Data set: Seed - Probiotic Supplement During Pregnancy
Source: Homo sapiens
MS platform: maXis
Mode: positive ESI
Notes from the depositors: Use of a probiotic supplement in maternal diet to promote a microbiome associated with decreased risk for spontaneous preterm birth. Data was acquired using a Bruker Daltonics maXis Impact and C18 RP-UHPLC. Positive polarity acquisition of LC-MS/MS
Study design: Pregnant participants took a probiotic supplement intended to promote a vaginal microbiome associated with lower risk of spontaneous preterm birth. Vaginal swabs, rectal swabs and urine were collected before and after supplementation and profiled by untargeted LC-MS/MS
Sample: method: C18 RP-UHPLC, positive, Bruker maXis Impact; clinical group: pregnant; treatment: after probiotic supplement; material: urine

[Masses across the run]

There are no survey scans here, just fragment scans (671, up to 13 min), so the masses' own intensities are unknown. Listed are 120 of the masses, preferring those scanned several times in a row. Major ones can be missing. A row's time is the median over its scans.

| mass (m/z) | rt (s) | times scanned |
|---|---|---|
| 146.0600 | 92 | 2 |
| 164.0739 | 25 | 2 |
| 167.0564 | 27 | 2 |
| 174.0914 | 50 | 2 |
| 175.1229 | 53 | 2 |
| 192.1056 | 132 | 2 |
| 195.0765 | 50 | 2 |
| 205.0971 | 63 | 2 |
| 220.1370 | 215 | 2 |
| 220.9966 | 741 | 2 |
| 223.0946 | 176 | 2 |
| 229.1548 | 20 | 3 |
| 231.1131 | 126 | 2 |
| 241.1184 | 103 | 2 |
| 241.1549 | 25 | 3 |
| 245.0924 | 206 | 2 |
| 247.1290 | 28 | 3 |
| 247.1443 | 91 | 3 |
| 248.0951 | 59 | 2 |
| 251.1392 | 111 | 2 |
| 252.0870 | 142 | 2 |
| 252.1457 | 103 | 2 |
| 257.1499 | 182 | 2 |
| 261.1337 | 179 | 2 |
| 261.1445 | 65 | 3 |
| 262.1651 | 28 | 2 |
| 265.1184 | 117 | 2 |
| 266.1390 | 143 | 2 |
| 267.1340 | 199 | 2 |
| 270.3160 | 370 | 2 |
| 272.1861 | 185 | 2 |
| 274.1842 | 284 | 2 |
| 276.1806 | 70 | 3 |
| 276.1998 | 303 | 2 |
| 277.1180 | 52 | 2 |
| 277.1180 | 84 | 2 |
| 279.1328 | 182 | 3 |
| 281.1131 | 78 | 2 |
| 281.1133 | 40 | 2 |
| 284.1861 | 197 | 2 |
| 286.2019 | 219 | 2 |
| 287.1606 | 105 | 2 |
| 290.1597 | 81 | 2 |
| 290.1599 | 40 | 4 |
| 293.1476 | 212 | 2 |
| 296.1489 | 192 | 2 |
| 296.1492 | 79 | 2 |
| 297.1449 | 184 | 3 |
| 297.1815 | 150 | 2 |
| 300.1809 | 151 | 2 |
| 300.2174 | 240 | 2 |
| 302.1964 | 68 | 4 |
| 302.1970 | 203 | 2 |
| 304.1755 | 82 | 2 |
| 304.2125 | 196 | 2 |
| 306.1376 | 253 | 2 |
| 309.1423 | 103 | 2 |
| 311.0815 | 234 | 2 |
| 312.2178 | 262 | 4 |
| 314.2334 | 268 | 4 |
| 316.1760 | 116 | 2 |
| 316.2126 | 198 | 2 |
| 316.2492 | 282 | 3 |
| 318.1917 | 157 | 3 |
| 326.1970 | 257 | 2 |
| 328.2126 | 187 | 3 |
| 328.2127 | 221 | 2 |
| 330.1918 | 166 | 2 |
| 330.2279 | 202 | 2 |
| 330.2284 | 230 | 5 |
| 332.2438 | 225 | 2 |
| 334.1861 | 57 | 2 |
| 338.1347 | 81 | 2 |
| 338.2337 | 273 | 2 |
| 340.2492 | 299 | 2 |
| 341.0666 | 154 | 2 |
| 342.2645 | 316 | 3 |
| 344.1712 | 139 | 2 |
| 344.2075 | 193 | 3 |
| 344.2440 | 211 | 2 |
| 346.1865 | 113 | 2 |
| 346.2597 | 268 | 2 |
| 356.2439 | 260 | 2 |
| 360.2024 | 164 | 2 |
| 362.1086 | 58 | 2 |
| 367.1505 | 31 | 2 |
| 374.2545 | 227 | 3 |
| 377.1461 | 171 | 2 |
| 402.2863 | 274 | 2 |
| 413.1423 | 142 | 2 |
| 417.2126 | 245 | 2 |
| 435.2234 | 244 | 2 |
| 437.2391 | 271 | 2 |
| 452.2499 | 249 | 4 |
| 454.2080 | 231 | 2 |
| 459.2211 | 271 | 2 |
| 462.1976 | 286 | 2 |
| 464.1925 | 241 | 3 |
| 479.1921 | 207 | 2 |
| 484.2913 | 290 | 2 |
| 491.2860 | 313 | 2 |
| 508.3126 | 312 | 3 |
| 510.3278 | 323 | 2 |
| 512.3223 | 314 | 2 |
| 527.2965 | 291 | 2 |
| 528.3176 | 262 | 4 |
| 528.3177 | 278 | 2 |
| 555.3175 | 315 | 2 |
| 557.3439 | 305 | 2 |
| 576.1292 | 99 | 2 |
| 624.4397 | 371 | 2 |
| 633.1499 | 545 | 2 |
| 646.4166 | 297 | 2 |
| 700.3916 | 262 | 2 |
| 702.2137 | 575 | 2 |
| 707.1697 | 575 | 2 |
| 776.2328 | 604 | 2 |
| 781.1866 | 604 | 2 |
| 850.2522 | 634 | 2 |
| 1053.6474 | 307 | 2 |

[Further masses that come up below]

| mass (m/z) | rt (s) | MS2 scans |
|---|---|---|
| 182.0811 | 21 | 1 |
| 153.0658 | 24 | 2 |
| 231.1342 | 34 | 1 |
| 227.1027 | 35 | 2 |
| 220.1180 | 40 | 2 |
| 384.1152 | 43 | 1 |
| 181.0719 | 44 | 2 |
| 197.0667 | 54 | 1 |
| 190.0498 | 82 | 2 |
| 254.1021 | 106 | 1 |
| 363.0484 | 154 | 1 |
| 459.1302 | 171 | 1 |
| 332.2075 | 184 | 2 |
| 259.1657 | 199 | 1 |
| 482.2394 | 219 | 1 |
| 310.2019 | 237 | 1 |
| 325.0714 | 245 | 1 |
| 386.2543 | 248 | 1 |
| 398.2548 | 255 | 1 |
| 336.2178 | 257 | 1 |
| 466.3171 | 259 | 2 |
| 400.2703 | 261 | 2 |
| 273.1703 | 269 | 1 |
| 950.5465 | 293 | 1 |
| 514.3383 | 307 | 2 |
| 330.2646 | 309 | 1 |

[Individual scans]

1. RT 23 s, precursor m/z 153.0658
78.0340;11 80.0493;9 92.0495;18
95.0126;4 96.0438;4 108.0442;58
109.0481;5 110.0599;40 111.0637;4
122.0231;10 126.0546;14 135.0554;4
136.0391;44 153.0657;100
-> Best structure, with high confidence: N1-Methyl-2-pyridone-5-carboxamide, Cn1cc(C(N)=O)ccc1=O (C7H8N2O2, [M+H]+). Estimated probability 0.97. Likely class: Pyridines and derivatives.
Structure candidates for C7H8N2O2 [M+H]+, most likely first:
0.97 N1-Methyl-2-pyridone-5-carboxamide, Cn1cc(C(N)=O)ccc1=O
0.03 something else
Assigned peaks:
m/z 136.0391 C7H6NO2+ (NH3 lost)
m/z 135.0554 C7H7N2O+ (H2O lost)
m/z 126.0546 C6H8NO2+ (HCN lost)
m/z 122.0231 C6H4NO2+ (CH5N lost)
m/z 110.0599 C6H8NO+ (HNCO lost)
m/z 108.0442 C6H6NO+ (CH3NO lost)
m/z 96.0438 C5H6NO+ (C2H3NO lost)
m/z 95.0126 C5H3O2+ (C2H6N2 lost)
m/z 92.0495 C6H6N+ (CH3NO2 lost)
m/z 80.0493 C5H6N+ (C2H3NO2 lost)
m/z 78.0340 C5H4N+ (C2H5NO2 lost)

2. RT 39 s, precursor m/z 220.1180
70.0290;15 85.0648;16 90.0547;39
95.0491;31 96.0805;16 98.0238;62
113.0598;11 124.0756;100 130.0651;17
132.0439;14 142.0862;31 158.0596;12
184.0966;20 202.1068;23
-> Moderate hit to pantothenic acid, C(CNC(=O)C(O)C(C)(C)CO)C(=O)O; C9H17NO5 as [M+H]+. The formula is firmer than the structure.
Assigned peaks:
m/z 202.1068 C9H16NO4+ (H2O lost)
m/z 184.0966 C9H14NO3+ (2 H2O lost)
m/z 142.0862 C7H12NO2+ (C2H6O3 lost)
m/z 124.0756 C7H10NO+
m/z 113.0598 C6H9O2+
m/z 98.0238 C4H4NO2+
m/z 96.0805 C6H10N+
m/z 95.0491 C6H7O+
m/z 90.0547 C3H8NO2+
m/z 85.0648 C5H9O+
m/z 70.0290 C3H4NO+

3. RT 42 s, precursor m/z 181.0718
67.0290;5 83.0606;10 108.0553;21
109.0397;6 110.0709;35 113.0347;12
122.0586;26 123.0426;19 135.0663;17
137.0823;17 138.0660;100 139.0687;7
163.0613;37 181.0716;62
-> C7H8N4O2, seen as [M+H]+. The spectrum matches Theobromine, Cn1cnc2c1c(=O)[nH]c(=O)n2C (MSI level 2). Regioisomers cannot be ruled out by MS2.
Assigned peaks:
m/z 181.0716 precursor
m/z 163.0613 C7H7N4O+ (H2O lost)
m/z 138.0660 C6H8N3O+ (HNCO lost)
m/z 137.0823 C6H9N4+ (CO2 lost)
m/z 135.0663 C6H7N4+ (CH2O2 lost)
m/z 123.0426 C5H5N3O+•
m/z 122.0586 C5H6N4+•
m/z 113.0347 C4H5N2O2+ (C3H4N2 lost)
m/z 110.0709 C5H8N3+ (C2HNO2 lost)
m/z 109.0397 C5H5N2O+ (C2H4N2O lost)
m/z 108.0553 C5H6N3+ (C2H3NO2 lost)
m/z 83.0606 C4H7N2+ (C3H2N2O2 lost)
m/z 67.0290 C3H3N2+

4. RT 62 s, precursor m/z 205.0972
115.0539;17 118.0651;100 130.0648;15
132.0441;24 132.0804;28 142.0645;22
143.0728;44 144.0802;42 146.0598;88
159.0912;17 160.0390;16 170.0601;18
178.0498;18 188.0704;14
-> Neutral formula C11H12N2O2 ([M+H]+); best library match Tryptophan, SMILES NC(Cc1c[nH]c2ccccc12)C(=O)O. Regioisomers cannot be ruled out by MS2. Class: Organoheterocyclic compounds > Indoles and derivatives.
Assigned peaks:
m/z 188.0704 C11H10NO2+ (NH3 lost)
m/z 170.0601 C11H8NO+ (H2O + NH3 lost)
m/z 159.0912 C10H11N2+ tryptophan immonium
m/z 146.0598 C9H8NO+ (C2H5NO lost)
m/z 144.0802 C10H10N+ (CH3NO2 lost)
m/z 143.0728 C10H9N+•
m/z 142.0645 C10H8N+ (CH5NO2 lost)
m/z 132.0804 C9H10N+ (piece *Cc1c[nH]c2ccccc12)
m/z 130.0648 C9H8N+ indolylmethyl (quinolinium)
m/z 118.0651 C8H8N+ (piece *c1c[nH]c2ccccc12)
m/z 115.0539 C9H7+ (C2H6N2O2 lost)

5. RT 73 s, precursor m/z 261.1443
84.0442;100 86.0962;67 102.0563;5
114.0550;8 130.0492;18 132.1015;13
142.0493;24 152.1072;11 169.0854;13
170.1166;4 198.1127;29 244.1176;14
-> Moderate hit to gamma-Glutamylleucine, CC(C)CC(NC(=O)CCC(N)C(=O)O)C(=O)O; C11H20N2O5 as [M+H]+. The formula is firmer than the structure. (Organic acids and derivatives / Carboxylic acids and derivatives).
Assigned peaks:
m/z 198.1127 C10H16NO3+ (CH5NO2 lost)
m/z 170.1166 C9H16NO2+ (C2H5NO3 lost)
m/z 152.1072 C9H14NO+
m/z 142.0493 C6H8NO3+
m/z 132.1015 C6H14NO2+
m/z 130.0492 C5H8NO3+
m/z 114.0550 C5H8NO2+
m/z 86.0962 C5H12N+
m/z 84.0442 C4H6NO+

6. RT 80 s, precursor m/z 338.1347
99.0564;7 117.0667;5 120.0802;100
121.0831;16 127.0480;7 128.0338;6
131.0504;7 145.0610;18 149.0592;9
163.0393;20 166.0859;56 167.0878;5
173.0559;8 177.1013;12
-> Likely Asp-Gly-Phe, NC(CC(=O)O)C(=O)NCC(=O)NC(Cc1ccccc1)C(=O)O or a close isomer (C15H19N3O6, [M+H]+). Estimated probability 0.74.
Assigned peaks:
m/z 177.1013 C10H13N2O+
m/z 173.0559 C6H9N2O4+
m/z 166.0859 C9H12NO2+
m/z 163.0393 C9H7O3+
m/z 149.0592 C9H9O2+
m/z 145.0610 C5H9N2O3+
m/z 128.0338 C5H6NO3+
m/z 120.0802 C8H10N+
m/z 117.0667 C4H9N2O2+

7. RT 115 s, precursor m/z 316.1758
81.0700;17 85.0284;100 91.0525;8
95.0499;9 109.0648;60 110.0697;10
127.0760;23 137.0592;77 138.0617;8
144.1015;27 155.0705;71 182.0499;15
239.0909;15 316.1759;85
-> Level 3: CAR 8:2;O2 | C15H25NO6 | [M+H]+. Only the carbons, unsaturation and extra oxygens of the chain are known.
Assigned peaks:
m/z 316.1759 precursor
m/z 239.0909 C12H15O5+
m/z 155.0705 C8H11O3+
m/z 144.1015 C7H14NO2+
m/z 137.0592 C8H9O2+
m/z 127.0760 C7H11O2+
m/z 109.0648 C7H9O+
m/z 95.0499 C6H7O+
m/z 85.0284 C4H5O2+
m/z 81.0700 C6H9+

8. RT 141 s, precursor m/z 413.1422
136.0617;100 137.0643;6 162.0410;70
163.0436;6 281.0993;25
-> N6-Threonylcarbamoyladenosine, C15H20N6O8, [M+H]+, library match (level 2). SMILES CC(O)C(NC(=O)Nc1ncnc2c1ncn2C1OC(CO)C(O)C1O)C(=O)O.
Assigned peaks:
m/z 281.0993 C10H13N6O4+ (piece *n1cnc2c(NC(=O)NC(C(=O)O)C(C)O)ncnc21)
m/z 162.0410 C6H4N5O+
m/z 136.0617 C5H6N5+ protonated adenine

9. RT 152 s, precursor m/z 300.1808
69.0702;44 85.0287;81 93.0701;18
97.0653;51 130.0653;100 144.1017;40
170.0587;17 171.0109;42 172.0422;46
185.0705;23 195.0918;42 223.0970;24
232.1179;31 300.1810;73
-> acylcarnitine; CAR 8:2;O; C15H25NO5; [M+H]+. Only the carbons, unsaturation and extra oxygens of the chain are known.
Assigned peaks:
m/z 300.1810 precursor
m/z 232.1179 C10H18NO5+ (C5H8 lost)
m/z 223.0970 C12H15O4+
m/z 144.1017 C7H14NO2+
m/z 130.0653 C9H8N+
m/z 97.0653 C6H9O+
m/z 93.0701 C7H9+
m/z 85.0287 C4H5O2+
m/z 69.0702 C5H9+

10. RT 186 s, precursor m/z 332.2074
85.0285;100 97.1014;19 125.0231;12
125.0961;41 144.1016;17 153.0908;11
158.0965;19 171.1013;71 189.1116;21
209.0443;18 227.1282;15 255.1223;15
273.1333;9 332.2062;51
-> CAR 9:1;O2, C16H29NO6, [M+H]+; acylcarnitine by its class-specific fragments. The places of the oxygens and of any double bond are not determined.
Assigned peaks:
m/z 332.2062 precursor
m/z 273.1333 C13H21O6+ (C3H9N lost)
m/z 255.1223 C13H19O5+
m/z 227.1282 C12H19O4+
m/z 189.1116 C9H17O4+
m/z 171.1013 C9H15O3+
m/z 158.0965 C11H12N+
m/z 153.0908 C9H13O2+
m/z 144.1016 C7H14NO2+
m/z 125.0961 C8H13O+
m/z 125.0231 C6H5O3+
m/z 97.1014 C7H13+
m/z 85.0285 C4H5O2+

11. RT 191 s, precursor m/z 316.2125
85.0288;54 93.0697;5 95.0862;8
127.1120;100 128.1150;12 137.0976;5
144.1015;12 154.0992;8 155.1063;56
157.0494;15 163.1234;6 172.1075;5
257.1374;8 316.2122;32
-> acylcarnitine; CAR 9:1;O; C16H29NO5; [M+H]+.
Assigned peaks:
m/z 316.2122 precursor
m/z 257.1374 C13H21O5+ (C3H9N lost)
m/z 157.0494 C7H9O4+
m/z 155.1063 C9H15O2+
m/z 144.1015 C7H14NO2+
m/z 127.1120 C8H15O+
m/z 95.0862 C7H11+
m/z 93.0697 C7H9+
m/z 85.0288 C4H5O2+

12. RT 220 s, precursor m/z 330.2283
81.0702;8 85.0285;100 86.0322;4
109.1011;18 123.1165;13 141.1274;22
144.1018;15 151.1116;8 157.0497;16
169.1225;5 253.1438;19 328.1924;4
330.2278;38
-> CAR 10:1;O, C17H31NO5, [M+H]+; acylcarnitine by its class-specific fragments. The places of the oxygens and of any double bond are not determined.
Assigned peaks:
m/z 330.2278 precursor
m/z 253.1438 C14H21O4+
m/z 169.1225 C10H17O2+
m/z 157.0497 C7H9O4+
m/z 151.1116 C10H15O+
m/z 144.1018 C7H14NO2+
m/z 141.1274 C9H17O+
m/z 123.1165 C9H15+
m/z 109.1011 C8H13+
m/z 85.0285 C4H5O2+
m/z 81.0702 C6H9+

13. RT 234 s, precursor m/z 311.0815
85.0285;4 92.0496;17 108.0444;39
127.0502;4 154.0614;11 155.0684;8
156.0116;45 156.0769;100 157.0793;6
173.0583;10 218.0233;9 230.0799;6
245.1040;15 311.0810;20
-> Likely Sulfadimethoxine, COc1cc(NS(=O)(=O)c2ccc(N)cc2)nc(OC)n1 (C12H14N4O4S, [M+H]+). Estimated probability 0.79. Likely class: Benzene and substituted derivatives.
Structure candidates for C12H14N4O4S [M+H]+, most likely first:
0.79 Sulfadimethoxine, COc1cc(NS(=O)(=O)c2ccc(N)cc2)nc(OC)n1
0.09 sulphamoprine, COc1cc(OC)nc(NS(=O)(=O)c2ccc(N)cc2)n1
0.05 Sulfadoxine, COc1ncnc(NS(=O)(=O)c2ccc(N)cc2)c1OC
0.07 something else
Assigned peaks:
m/z 311.0810 precursor
m/z 245.1040 C12H13N4O2+ (H2O2S lost)
m/z 218.0233 C6H8N3O4S+ (piece *S(=O)(=O)Nc1cc(OC)nc(OC)n1)
m/z 156.0769 C6H10N3O2+ (piece *Nc1cc(OC)nc(OC)n1)
m/z 156.0116 C6H6NO2S+ (piece *S(=O)(=O)c1ccc(N)cc1)
m/z 154.0614 C6H8N3O2+ (piece *Nc1cc(OC)nc(OC)n1)
m/z 127.0502 C5H7N2O2+
m/z 108.0444 C6H6NO+
m/z 92.0496 C6H6N+ (piece *c1ccc(N)cc1)
m/z 85.0285 C4H5O2+

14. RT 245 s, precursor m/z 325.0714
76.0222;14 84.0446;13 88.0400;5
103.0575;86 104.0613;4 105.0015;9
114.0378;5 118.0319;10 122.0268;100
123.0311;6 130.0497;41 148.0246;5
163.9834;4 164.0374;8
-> Tentatively CSCCCCNC(=S)SCC(NC(C)=O)C(=O)O (C11H20N2O3S3, [M+H]+). Estimated probability 0.64. Likely class: Carboxylic acids and derivatives.
Structure candidates for C11H20N2O3S3 [M+H]+, most likely first:
0.64 CSCCCCNC(=S)SCC(NC(C)=O)C(=O)O
0.36 something else
Assigned peaks:
m/z 164.0374 C5H10NO3S+
m/z 163.9834 C4H6NO2S2+
m/z 148.0246 C5H10NS2+
m/z 130.0497 C5H8NO3+
m/z 122.0268 C3H8NO2S+
m/z 118.0319 C4H8NOS+
m/z 114.0378 C5H8NS+
m/z 105.0015 C3H5O2S+
m/z 103.0575 C5H11S+
m/z 88.0400 C3H6NO2+
m/z 84.0446 C4H6NO+
m/z 76.0222 C2H6NS+

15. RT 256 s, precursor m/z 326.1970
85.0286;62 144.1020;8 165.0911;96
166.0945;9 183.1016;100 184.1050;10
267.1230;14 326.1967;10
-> acylcarnitine; CAR 10:3;O; C17H27NO5; [M+H]+. Only the carbons, unsaturation and extra oxygens of the chain are known.
Assigned peaks:
m/z 326.1967 precursor
m/z 267.1230 C14H19O5+ (C3H9N lost)
m/z 183.1016 C10H15O3+
m/z 165.0911 C10H13O2+
m/z 144.1020 C7H14NO2+
m/z 85.0286 C4H5O2+

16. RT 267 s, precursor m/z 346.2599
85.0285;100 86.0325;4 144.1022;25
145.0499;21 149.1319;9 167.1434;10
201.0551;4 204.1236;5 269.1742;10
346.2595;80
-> Lipid: CAR 11:0;O (C18H35NO5, [M+H]+). Only the carbons, unsaturation and extra oxygens of the chain are known.
Assigned peaks:
m/z 346.2595 precursor
m/z 269.1742 C15H25O4+
m/z 204.1236 C9H18NO4+
m/z 167.1434 C11H19O+
m/z 149.1319 C11H17+
m/z 145.0499 C6H9O4+
m/z 144.1022 C7H14NO2+
m/z 85.0285 C4H5O2+

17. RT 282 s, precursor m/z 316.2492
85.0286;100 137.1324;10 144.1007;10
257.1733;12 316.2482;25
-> CAR 10:0, C17H33NO4, [M+H]+; acylcarnitine by its class-specific fragments.
Assigned peaks:
m/z 316.2482 precursor
m/z 137.1324 C10H17+
m/z 85.0286 C4H5O2+

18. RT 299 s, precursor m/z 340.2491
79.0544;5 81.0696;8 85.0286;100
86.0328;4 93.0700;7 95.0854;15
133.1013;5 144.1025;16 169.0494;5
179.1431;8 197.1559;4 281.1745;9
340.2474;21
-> acylcarnitine; CAR 12:2; C19H33NO4; [M+H]+. Double-bond position and branching are not determined.
Assigned peaks:
m/z 340.2474 precursor
m/z 281.1745 C16H25O4+ (C3H9N lost)
m/z 179.1431 C12H19O+
m/z 169.0494 C8H9O4+
m/z 144.1025 C7H14NO2+
m/z 133.1013 C10H13+
m/z 95.0854 C7H11+
m/z 93.0700 C7H9+
m/z 85.0286 C4H5O2+
m/z 81.0696 C6H9+
m/z 79.0544 C6H7+

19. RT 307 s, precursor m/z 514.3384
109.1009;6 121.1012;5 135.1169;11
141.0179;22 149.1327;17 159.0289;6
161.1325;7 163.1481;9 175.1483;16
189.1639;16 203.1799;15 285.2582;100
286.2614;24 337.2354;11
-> [M+NH4]+ of C27H44O8; a weak lead is Pregnanediol glucuronide, CC(O)C1CCC2C3CCC4CC(OC5OC(C(=O)O)C(O)C(O)C5O)CCC4(C)C3CCC12C or something close to it. Estimated probability 0.57. Likely class: Steroids and steroid derivatives.
Assigned peaks:
m/z 285.2582 C21H33+
m/z 203.1799 C15H23+
m/z 189.1639 C14H21+
m/z 175.1483 C13H19+
m/z 163.1481 C12H19+
m/z 161.1325 C12H17+
m/z 159.0289 C6H7O5+
m/z 149.1327 C11H17+
m/z 141.0179 C6H5O4+
m/z 135.1169 C10H15+
m/z 121.1012 C9H13+
m/z 109.1009 C8H13+

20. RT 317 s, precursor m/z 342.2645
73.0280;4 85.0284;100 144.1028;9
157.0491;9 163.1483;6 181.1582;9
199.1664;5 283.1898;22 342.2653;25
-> Lipid: CAR 12:1 (C19H35NO4, [M+H]+).
Assigned peaks:
m/z 342.2653 precursor
m/z 283.1898 C16H27O4+ (C3H9N lost)
m/z 181.1582 C12H21O+
m/z 163.1483 C12H19+
m/z 157.0491 C7H9O4+
m/z 144.1028 C7H14NO2+
m/z 85.0284 C4H5O2+
m/z 73.0280 C3H5O2+

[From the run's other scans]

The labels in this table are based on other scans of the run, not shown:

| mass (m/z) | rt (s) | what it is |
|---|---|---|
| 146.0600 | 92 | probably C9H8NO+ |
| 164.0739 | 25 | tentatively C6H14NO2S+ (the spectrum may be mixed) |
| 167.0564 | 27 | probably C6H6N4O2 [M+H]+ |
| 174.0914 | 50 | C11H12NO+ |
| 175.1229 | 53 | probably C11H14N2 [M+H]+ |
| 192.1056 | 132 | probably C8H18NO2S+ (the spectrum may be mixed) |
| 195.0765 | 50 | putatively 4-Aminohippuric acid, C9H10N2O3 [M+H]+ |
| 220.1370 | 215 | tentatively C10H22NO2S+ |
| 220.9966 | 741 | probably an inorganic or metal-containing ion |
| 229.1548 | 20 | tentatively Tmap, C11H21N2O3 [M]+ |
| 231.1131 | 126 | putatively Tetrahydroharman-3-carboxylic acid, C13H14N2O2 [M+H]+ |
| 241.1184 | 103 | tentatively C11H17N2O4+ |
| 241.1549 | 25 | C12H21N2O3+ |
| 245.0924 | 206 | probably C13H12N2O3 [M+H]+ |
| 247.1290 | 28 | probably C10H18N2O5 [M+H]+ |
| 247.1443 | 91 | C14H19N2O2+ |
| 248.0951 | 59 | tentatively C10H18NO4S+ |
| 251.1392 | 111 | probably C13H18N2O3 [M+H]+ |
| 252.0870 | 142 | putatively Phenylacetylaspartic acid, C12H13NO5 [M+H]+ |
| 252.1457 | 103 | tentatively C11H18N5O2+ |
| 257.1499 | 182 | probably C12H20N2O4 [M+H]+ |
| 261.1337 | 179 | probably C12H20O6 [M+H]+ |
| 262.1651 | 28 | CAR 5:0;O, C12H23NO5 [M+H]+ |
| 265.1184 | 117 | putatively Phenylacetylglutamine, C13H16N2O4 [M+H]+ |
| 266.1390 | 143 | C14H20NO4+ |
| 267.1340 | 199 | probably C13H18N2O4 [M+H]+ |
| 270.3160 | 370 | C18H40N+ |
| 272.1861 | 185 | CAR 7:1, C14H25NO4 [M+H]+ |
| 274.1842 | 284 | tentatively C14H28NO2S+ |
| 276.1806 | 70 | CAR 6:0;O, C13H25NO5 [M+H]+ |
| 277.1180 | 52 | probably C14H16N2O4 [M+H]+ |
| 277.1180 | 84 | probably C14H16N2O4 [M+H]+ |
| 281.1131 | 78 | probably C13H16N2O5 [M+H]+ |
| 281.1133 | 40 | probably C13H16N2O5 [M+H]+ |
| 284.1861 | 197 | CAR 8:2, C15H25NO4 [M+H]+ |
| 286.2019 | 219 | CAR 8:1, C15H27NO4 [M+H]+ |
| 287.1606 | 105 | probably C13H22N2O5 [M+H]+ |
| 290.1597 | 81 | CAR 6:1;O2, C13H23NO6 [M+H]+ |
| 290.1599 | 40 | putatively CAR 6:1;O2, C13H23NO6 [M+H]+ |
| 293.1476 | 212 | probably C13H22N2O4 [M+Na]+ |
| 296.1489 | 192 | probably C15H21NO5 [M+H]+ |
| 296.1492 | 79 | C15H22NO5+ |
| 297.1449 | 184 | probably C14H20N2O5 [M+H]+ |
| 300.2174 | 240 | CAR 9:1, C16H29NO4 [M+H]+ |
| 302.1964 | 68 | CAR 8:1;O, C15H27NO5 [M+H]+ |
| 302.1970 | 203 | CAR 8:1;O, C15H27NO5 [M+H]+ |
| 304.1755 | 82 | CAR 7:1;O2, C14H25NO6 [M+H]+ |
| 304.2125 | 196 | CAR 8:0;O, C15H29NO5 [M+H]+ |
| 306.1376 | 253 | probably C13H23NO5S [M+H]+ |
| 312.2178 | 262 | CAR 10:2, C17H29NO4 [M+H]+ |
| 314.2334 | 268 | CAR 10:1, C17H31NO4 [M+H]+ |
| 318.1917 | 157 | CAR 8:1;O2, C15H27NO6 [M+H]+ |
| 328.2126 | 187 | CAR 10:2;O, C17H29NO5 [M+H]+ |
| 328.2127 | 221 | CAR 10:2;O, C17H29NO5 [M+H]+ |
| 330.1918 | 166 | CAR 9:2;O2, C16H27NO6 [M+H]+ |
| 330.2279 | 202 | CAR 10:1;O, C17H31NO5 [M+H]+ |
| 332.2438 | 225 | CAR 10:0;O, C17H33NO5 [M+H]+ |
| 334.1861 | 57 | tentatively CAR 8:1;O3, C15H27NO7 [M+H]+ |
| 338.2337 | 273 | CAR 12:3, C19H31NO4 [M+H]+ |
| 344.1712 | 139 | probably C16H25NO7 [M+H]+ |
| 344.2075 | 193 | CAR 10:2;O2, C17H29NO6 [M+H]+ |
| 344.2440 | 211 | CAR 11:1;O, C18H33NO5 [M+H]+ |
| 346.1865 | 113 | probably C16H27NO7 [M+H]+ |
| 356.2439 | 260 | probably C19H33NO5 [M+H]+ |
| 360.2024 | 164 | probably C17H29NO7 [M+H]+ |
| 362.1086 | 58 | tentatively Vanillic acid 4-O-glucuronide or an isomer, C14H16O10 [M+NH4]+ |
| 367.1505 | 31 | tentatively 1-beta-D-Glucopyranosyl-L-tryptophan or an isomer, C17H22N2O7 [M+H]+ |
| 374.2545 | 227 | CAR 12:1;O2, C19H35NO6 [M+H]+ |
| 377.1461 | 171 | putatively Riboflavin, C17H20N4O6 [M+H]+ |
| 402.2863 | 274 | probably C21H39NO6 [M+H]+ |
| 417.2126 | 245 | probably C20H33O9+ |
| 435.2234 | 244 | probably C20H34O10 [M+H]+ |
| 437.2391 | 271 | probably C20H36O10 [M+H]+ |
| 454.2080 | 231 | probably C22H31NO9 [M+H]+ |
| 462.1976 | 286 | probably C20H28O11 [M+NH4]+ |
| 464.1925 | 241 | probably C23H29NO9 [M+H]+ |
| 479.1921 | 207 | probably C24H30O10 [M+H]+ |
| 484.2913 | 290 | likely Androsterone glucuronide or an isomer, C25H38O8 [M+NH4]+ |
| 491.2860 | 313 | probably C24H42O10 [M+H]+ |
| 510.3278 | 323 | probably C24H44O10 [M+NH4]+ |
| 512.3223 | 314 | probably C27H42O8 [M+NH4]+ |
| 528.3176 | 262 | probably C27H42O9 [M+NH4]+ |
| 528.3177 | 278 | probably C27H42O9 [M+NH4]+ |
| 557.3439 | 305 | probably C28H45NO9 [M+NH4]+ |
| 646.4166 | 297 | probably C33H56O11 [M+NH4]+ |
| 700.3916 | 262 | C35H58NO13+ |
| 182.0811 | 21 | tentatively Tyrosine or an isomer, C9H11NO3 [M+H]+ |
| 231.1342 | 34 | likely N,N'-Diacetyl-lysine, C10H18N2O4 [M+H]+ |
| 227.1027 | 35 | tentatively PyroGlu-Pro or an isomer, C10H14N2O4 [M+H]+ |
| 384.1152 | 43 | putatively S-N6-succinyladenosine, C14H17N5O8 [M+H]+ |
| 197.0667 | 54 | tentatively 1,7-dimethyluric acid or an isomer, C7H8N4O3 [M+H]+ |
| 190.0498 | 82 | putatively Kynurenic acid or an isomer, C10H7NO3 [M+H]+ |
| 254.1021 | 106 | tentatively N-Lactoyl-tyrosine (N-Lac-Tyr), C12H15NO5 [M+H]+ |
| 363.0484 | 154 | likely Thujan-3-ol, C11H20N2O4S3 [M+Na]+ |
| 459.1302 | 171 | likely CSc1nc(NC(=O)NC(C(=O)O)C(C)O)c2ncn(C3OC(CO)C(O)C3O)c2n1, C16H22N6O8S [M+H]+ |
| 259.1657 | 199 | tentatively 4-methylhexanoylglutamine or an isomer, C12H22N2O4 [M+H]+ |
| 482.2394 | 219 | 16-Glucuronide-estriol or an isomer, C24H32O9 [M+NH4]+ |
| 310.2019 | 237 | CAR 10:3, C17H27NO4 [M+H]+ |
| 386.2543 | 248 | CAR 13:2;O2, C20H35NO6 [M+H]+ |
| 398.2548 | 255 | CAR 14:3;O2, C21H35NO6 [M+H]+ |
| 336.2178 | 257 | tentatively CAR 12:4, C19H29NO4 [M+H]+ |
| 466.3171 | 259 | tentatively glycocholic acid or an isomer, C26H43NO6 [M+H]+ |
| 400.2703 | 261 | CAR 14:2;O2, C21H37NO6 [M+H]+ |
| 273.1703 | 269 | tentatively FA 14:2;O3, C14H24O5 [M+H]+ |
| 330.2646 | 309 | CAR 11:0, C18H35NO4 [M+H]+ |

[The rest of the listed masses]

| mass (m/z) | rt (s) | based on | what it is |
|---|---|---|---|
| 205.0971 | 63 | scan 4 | putatively Tryptophan, C11H12N2O2 [M+H]+ |
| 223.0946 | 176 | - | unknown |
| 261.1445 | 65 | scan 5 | tentatively gamma-Glutamylleucine or an isomer, C11H20N2O5 [M+H]+ |
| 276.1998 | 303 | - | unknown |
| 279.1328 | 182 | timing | probably [M+Na]+ of the molecule that gives 257.1499 (C12H20N2O4) |
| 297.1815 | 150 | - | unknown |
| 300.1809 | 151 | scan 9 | CAR 8:2;O, C15H25NO5 [M+H]+ |
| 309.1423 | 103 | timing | probably [M+Na]+ of the molecule that gives 287.1606 (C13H22N2O5) |
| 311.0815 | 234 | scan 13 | likely Sulfadimethoxine, C12H14N4O4S [M+H]+, often an added standard |
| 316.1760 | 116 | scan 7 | CAR 8:2;O2, C15H25NO6 [M+H]+ |
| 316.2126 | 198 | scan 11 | CAR 9:1;O, C16H29NO5 [M+H]+ |
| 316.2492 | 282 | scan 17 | CAR 10:0, C17H33NO4 [M+H]+ |
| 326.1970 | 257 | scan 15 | CAR 10:3;O, C17H27NO5 [M+H]+ |
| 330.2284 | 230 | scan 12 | CAR 10:1;O, C17H31NO5 [M+H]+ |
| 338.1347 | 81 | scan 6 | likely Asp-Gly-Phe or an isomer, C15H19N3O6 [M+H]+ |
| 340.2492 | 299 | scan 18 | CAR 12:2, C19H33NO4 [M+H]+ |
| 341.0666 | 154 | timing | probably [M+H]+ of the molecule that gives 363.0484 (likely Thujan-3-ol) |
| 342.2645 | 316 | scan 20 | CAR 12:1, C19H35NO4 [M+H]+ |
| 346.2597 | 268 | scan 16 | CAR 11:0;O, C18H35NO5 [M+H]+ |
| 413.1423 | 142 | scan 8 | putatively N6-Threonylcarbamoyladenosine, C15H20N6O8 [M+H]+ |
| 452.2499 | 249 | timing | probably [M+NH4]+ of the molecule that gives 435.2234 (C20H34O10) |
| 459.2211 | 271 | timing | probably [M+Na]+ of the molecule that gives 437.2391 (C20H36O10) |
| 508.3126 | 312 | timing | probably [M+NH4]+ of the molecule that gives 491.2860 (C24H42O10) |
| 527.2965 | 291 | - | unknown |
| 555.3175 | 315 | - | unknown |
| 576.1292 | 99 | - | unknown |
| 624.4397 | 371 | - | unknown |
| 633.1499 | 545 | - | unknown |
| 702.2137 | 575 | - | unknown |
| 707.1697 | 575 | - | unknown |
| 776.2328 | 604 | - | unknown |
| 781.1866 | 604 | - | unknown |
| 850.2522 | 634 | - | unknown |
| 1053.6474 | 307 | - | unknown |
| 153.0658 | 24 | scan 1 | N1-Methyl-2-pyridone-5-carboxamide, C7H8N2O2 [M+H]+ |
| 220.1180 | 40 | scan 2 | tentatively pantothenic acid or an isomer, C9H17NO5 [M+H]+ |
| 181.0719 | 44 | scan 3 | putatively Theobromine, C7H8N4O2 [M+H]+ |
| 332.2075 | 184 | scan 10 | CAR 9:1;O2, C16H29NO6 [M+H]+ |
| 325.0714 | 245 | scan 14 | tentatively CSCCCCNC(=S)SCC(NC(C)=O)C(=O)O, C11H20N2O3S3 [M+H]+ |
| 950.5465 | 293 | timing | probably [2M+NH4]+ of the molecule that gives 484.2913 (likely Androsterone glucuronide or an isomer) |
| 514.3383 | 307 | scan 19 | tentatively Pregnanediol glucuronide or an isomer, C27H44O8 [M+NH4]+ |

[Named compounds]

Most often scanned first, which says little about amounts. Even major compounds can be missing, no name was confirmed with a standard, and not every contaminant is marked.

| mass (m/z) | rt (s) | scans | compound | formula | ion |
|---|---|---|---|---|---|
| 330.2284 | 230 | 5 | CAR 10:1;O | C17H31NO5 | [M+H]+ |
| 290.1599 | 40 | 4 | putatively CAR 6:1;O2 | C13H23NO6 | [M+H]+ |
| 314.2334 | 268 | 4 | CAR 10:1 | C17H31NO4 | [M+H]+ |
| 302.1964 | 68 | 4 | CAR 8:1;O | C15H27NO5 | [M+H]+ |
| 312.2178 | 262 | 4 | CAR 10:2 | C17H29NO4 | [M+H]+ |
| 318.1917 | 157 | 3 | CAR 8:1;O2 | C15H27NO6 | [M+H]+ |
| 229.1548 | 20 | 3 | tentatively Tmap | C11H21N2O3 | [M]+ |
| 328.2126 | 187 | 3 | CAR 10:2;O | C17H29NO5 | [M+H]+ |
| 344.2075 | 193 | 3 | CAR 10:2;O2 | C17H29NO6 | [M+H]+ |
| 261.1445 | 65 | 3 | tentatively gamma-Glutamylleucine or an isomer | C11H20N2O5 | [M+H]+ |
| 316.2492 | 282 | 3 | CAR 10:0 | C17H33NO4 | [M+H]+ |
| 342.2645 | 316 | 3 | CAR 12:1 | C19H35NO4 | [M+H]+ |
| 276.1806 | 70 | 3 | CAR 6:0;O | C13H25NO5 | [M+H]+ |
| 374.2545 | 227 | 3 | CAR 12:1;O2 | C19H35NO6 | [M+H]+ |
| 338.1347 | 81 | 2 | likely Asp-Gly-Phe or an isomer | C15H19N3O6 | [M+H]+ |
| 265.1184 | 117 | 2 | putatively Phenylacetylglutamine | C13H16N2O4 | [M+H]+ |
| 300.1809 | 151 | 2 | CAR 8:2;O | C15H25NO5 | [M+H]+ |
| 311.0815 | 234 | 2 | likely Sulfadimethoxine, often an added standard | C12H14N4O4S | [M+H]+ |
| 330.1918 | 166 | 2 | CAR 9:2;O2 | C16H27NO6 | [M+H]+ |
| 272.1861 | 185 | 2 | CAR 7:1 | C14H25NO4 | [M+H]+ |
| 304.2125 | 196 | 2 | CAR 8:0;O | C15H29NO5 | [M+H]+ |
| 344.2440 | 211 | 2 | CAR 11:1;O | C18H33NO5 | [M+H]+ |
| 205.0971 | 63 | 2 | putatively Tryptophan | C11H12N2O2 | [M+H]+ |
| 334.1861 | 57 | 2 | tentatively CAR 8:1;O3 | C15H27NO7 | [M+H]+ |
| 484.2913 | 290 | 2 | likely Androsterone glucuronide or an isomer | C25H38O8 | [M+NH4]+ |
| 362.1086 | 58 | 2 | tentatively Vanillic acid 4-O-glucuronide or an isomer | C14H16O10 | [M+NH4]+ |
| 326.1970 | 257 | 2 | CAR 10:3;O | C17H27NO5 | [M+H]+ |
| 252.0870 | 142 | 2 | putatively Phenylacetylaspartic acid | C12H13NO5 | [M+H]+ |
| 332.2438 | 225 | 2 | CAR 10:0;O | C17H33NO5 | [M+H]+ |
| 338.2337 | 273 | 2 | CAR 12:3 | C19H31NO4 | [M+H]+ |
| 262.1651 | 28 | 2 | CAR 5:0;O | C12H23NO5 | [M+H]+ |
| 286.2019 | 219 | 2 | CAR 8:1 | C15H27NO4 | [M+H]+ |
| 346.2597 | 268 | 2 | CAR 11:0;O | C18H35NO5 | [M+H]+ |
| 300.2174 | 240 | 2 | CAR 9:1 | C16H29NO4 | [M+H]+ |
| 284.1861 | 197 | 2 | CAR 8:2 | C15H25NO4 | [M+H]+ |
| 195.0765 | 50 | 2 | putatively 4-Aminohippuric acid | C9H10N2O3 | [M+H]+ |
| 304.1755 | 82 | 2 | CAR 7:1;O2 | C14H25NO6 | [M+H]+ |
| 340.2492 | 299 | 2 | CAR 12:2 | C19H33NO4 | [M+H]+ |
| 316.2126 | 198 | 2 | CAR 9:1;O | C16H29NO5 | [M+H]+ |
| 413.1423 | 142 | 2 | putatively N6-Threonylcarbamoyladenosine | C15H20N6O8 | [M+H]+ |
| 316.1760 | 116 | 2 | CAR 8:2;O2 | C15H25NO6 | [M+H]+ |
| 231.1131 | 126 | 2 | putatively Tetrahydroharman-3-carboxylic acid | C13H14N2O2 | [M+H]+ |
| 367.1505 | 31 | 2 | tentatively 1-beta-D-Glucopyranosyl-L-tryptophan or an isomer | C17H22N2O7 | [M+H]+ |
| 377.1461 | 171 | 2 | putatively Riboflavin | C17H20N4O6 | [M+H]+ |
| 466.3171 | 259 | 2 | tentatively glycocholic acid or an isomer | C26H43NO6 | [M+H]+ |
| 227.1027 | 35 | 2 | tentatively PyroGlu-Pro or an isomer | C10H14N2O4 | [M+H]+ |
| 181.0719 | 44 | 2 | putatively Theobromine | C7H8N4O2 | [M+H]+ |
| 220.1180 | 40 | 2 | tentatively pantothenic acid or an isomer | C9H17NO5 | [M+H]+ |
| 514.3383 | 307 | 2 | tentatively Pregnanediol glucuronide or an isomer | C27H44O8 | [M+NH4]+ |
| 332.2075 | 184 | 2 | CAR 9:1;O2 | C16H29NO6 | [M+H]+ |
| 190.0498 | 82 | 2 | putatively Kynurenic acid or an isomer | C10H7NO3 | [M+H]+ |
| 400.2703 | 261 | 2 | CAR 14:2;O2 | C21H37NO6 | [M+H]+ |
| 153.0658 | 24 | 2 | N1-Methyl-2-pyridone-5-carboxamide | C7H8N2O2 | [M+H]+ |
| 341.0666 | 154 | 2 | likely Thujan-3-ol | C11H20N2O4S3 | probably [M+H]+ |
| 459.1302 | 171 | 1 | likely CSc1nc(NC(=O)NC(C(=O)O)C(C)O)c2ncn(C3OC(CO)C(O)C3O)c2n1 | C16H22N6O8S | [M+H]+ |
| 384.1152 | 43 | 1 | putatively S-N6-succinyladenosine | C14H17N5O8 | [M+H]+ |
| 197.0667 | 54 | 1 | tentatively 1,7-dimethyluric acid or an isomer | C7H8N4O3 | [M+H]+ |
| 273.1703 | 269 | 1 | tentatively FA 14:2;O3 | C14H24O5 | [M+H]+ |
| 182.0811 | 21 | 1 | tentatively Tyrosine or an isomer | C9H11NO3 | [M+H]+ |
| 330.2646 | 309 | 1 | CAR 11:0 | C18H35NO4 | [M+H]+ |
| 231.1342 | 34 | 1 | likely N,N'-Diacetyl-lysine | C10H18N2O4 | [M+H]+ |
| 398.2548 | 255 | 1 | CAR 14:3;O2 | C21H35NO6 | [M+H]+ |
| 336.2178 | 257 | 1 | tentatively CAR 12:4 | C19H29NO4 | [M+H]+ |
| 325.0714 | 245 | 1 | tentatively CSCCCCNC(=S)SCC(NC(C)=O)C(=O)O | C11H20N2O3S3 | [M+H]+ |
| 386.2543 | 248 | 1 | CAR 13:2;O2 | C20H35NO6 | [M+H]+ |
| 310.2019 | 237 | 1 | CAR 10:3 | C17H27NO4 | [M+H]+ |
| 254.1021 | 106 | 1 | tentatively N-Lactoyl-tyrosine (N-Lac-Tyr) | C12H15NO5 | [M+H]+ |
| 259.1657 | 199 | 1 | tentatively 4-methylhexanoylglutamine or an isomer | C12H22N2O4 | [M+H]+ |
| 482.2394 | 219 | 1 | 16-Glucuronide-estriol or an isomer | C24H32O9 | [M+NH4]+ |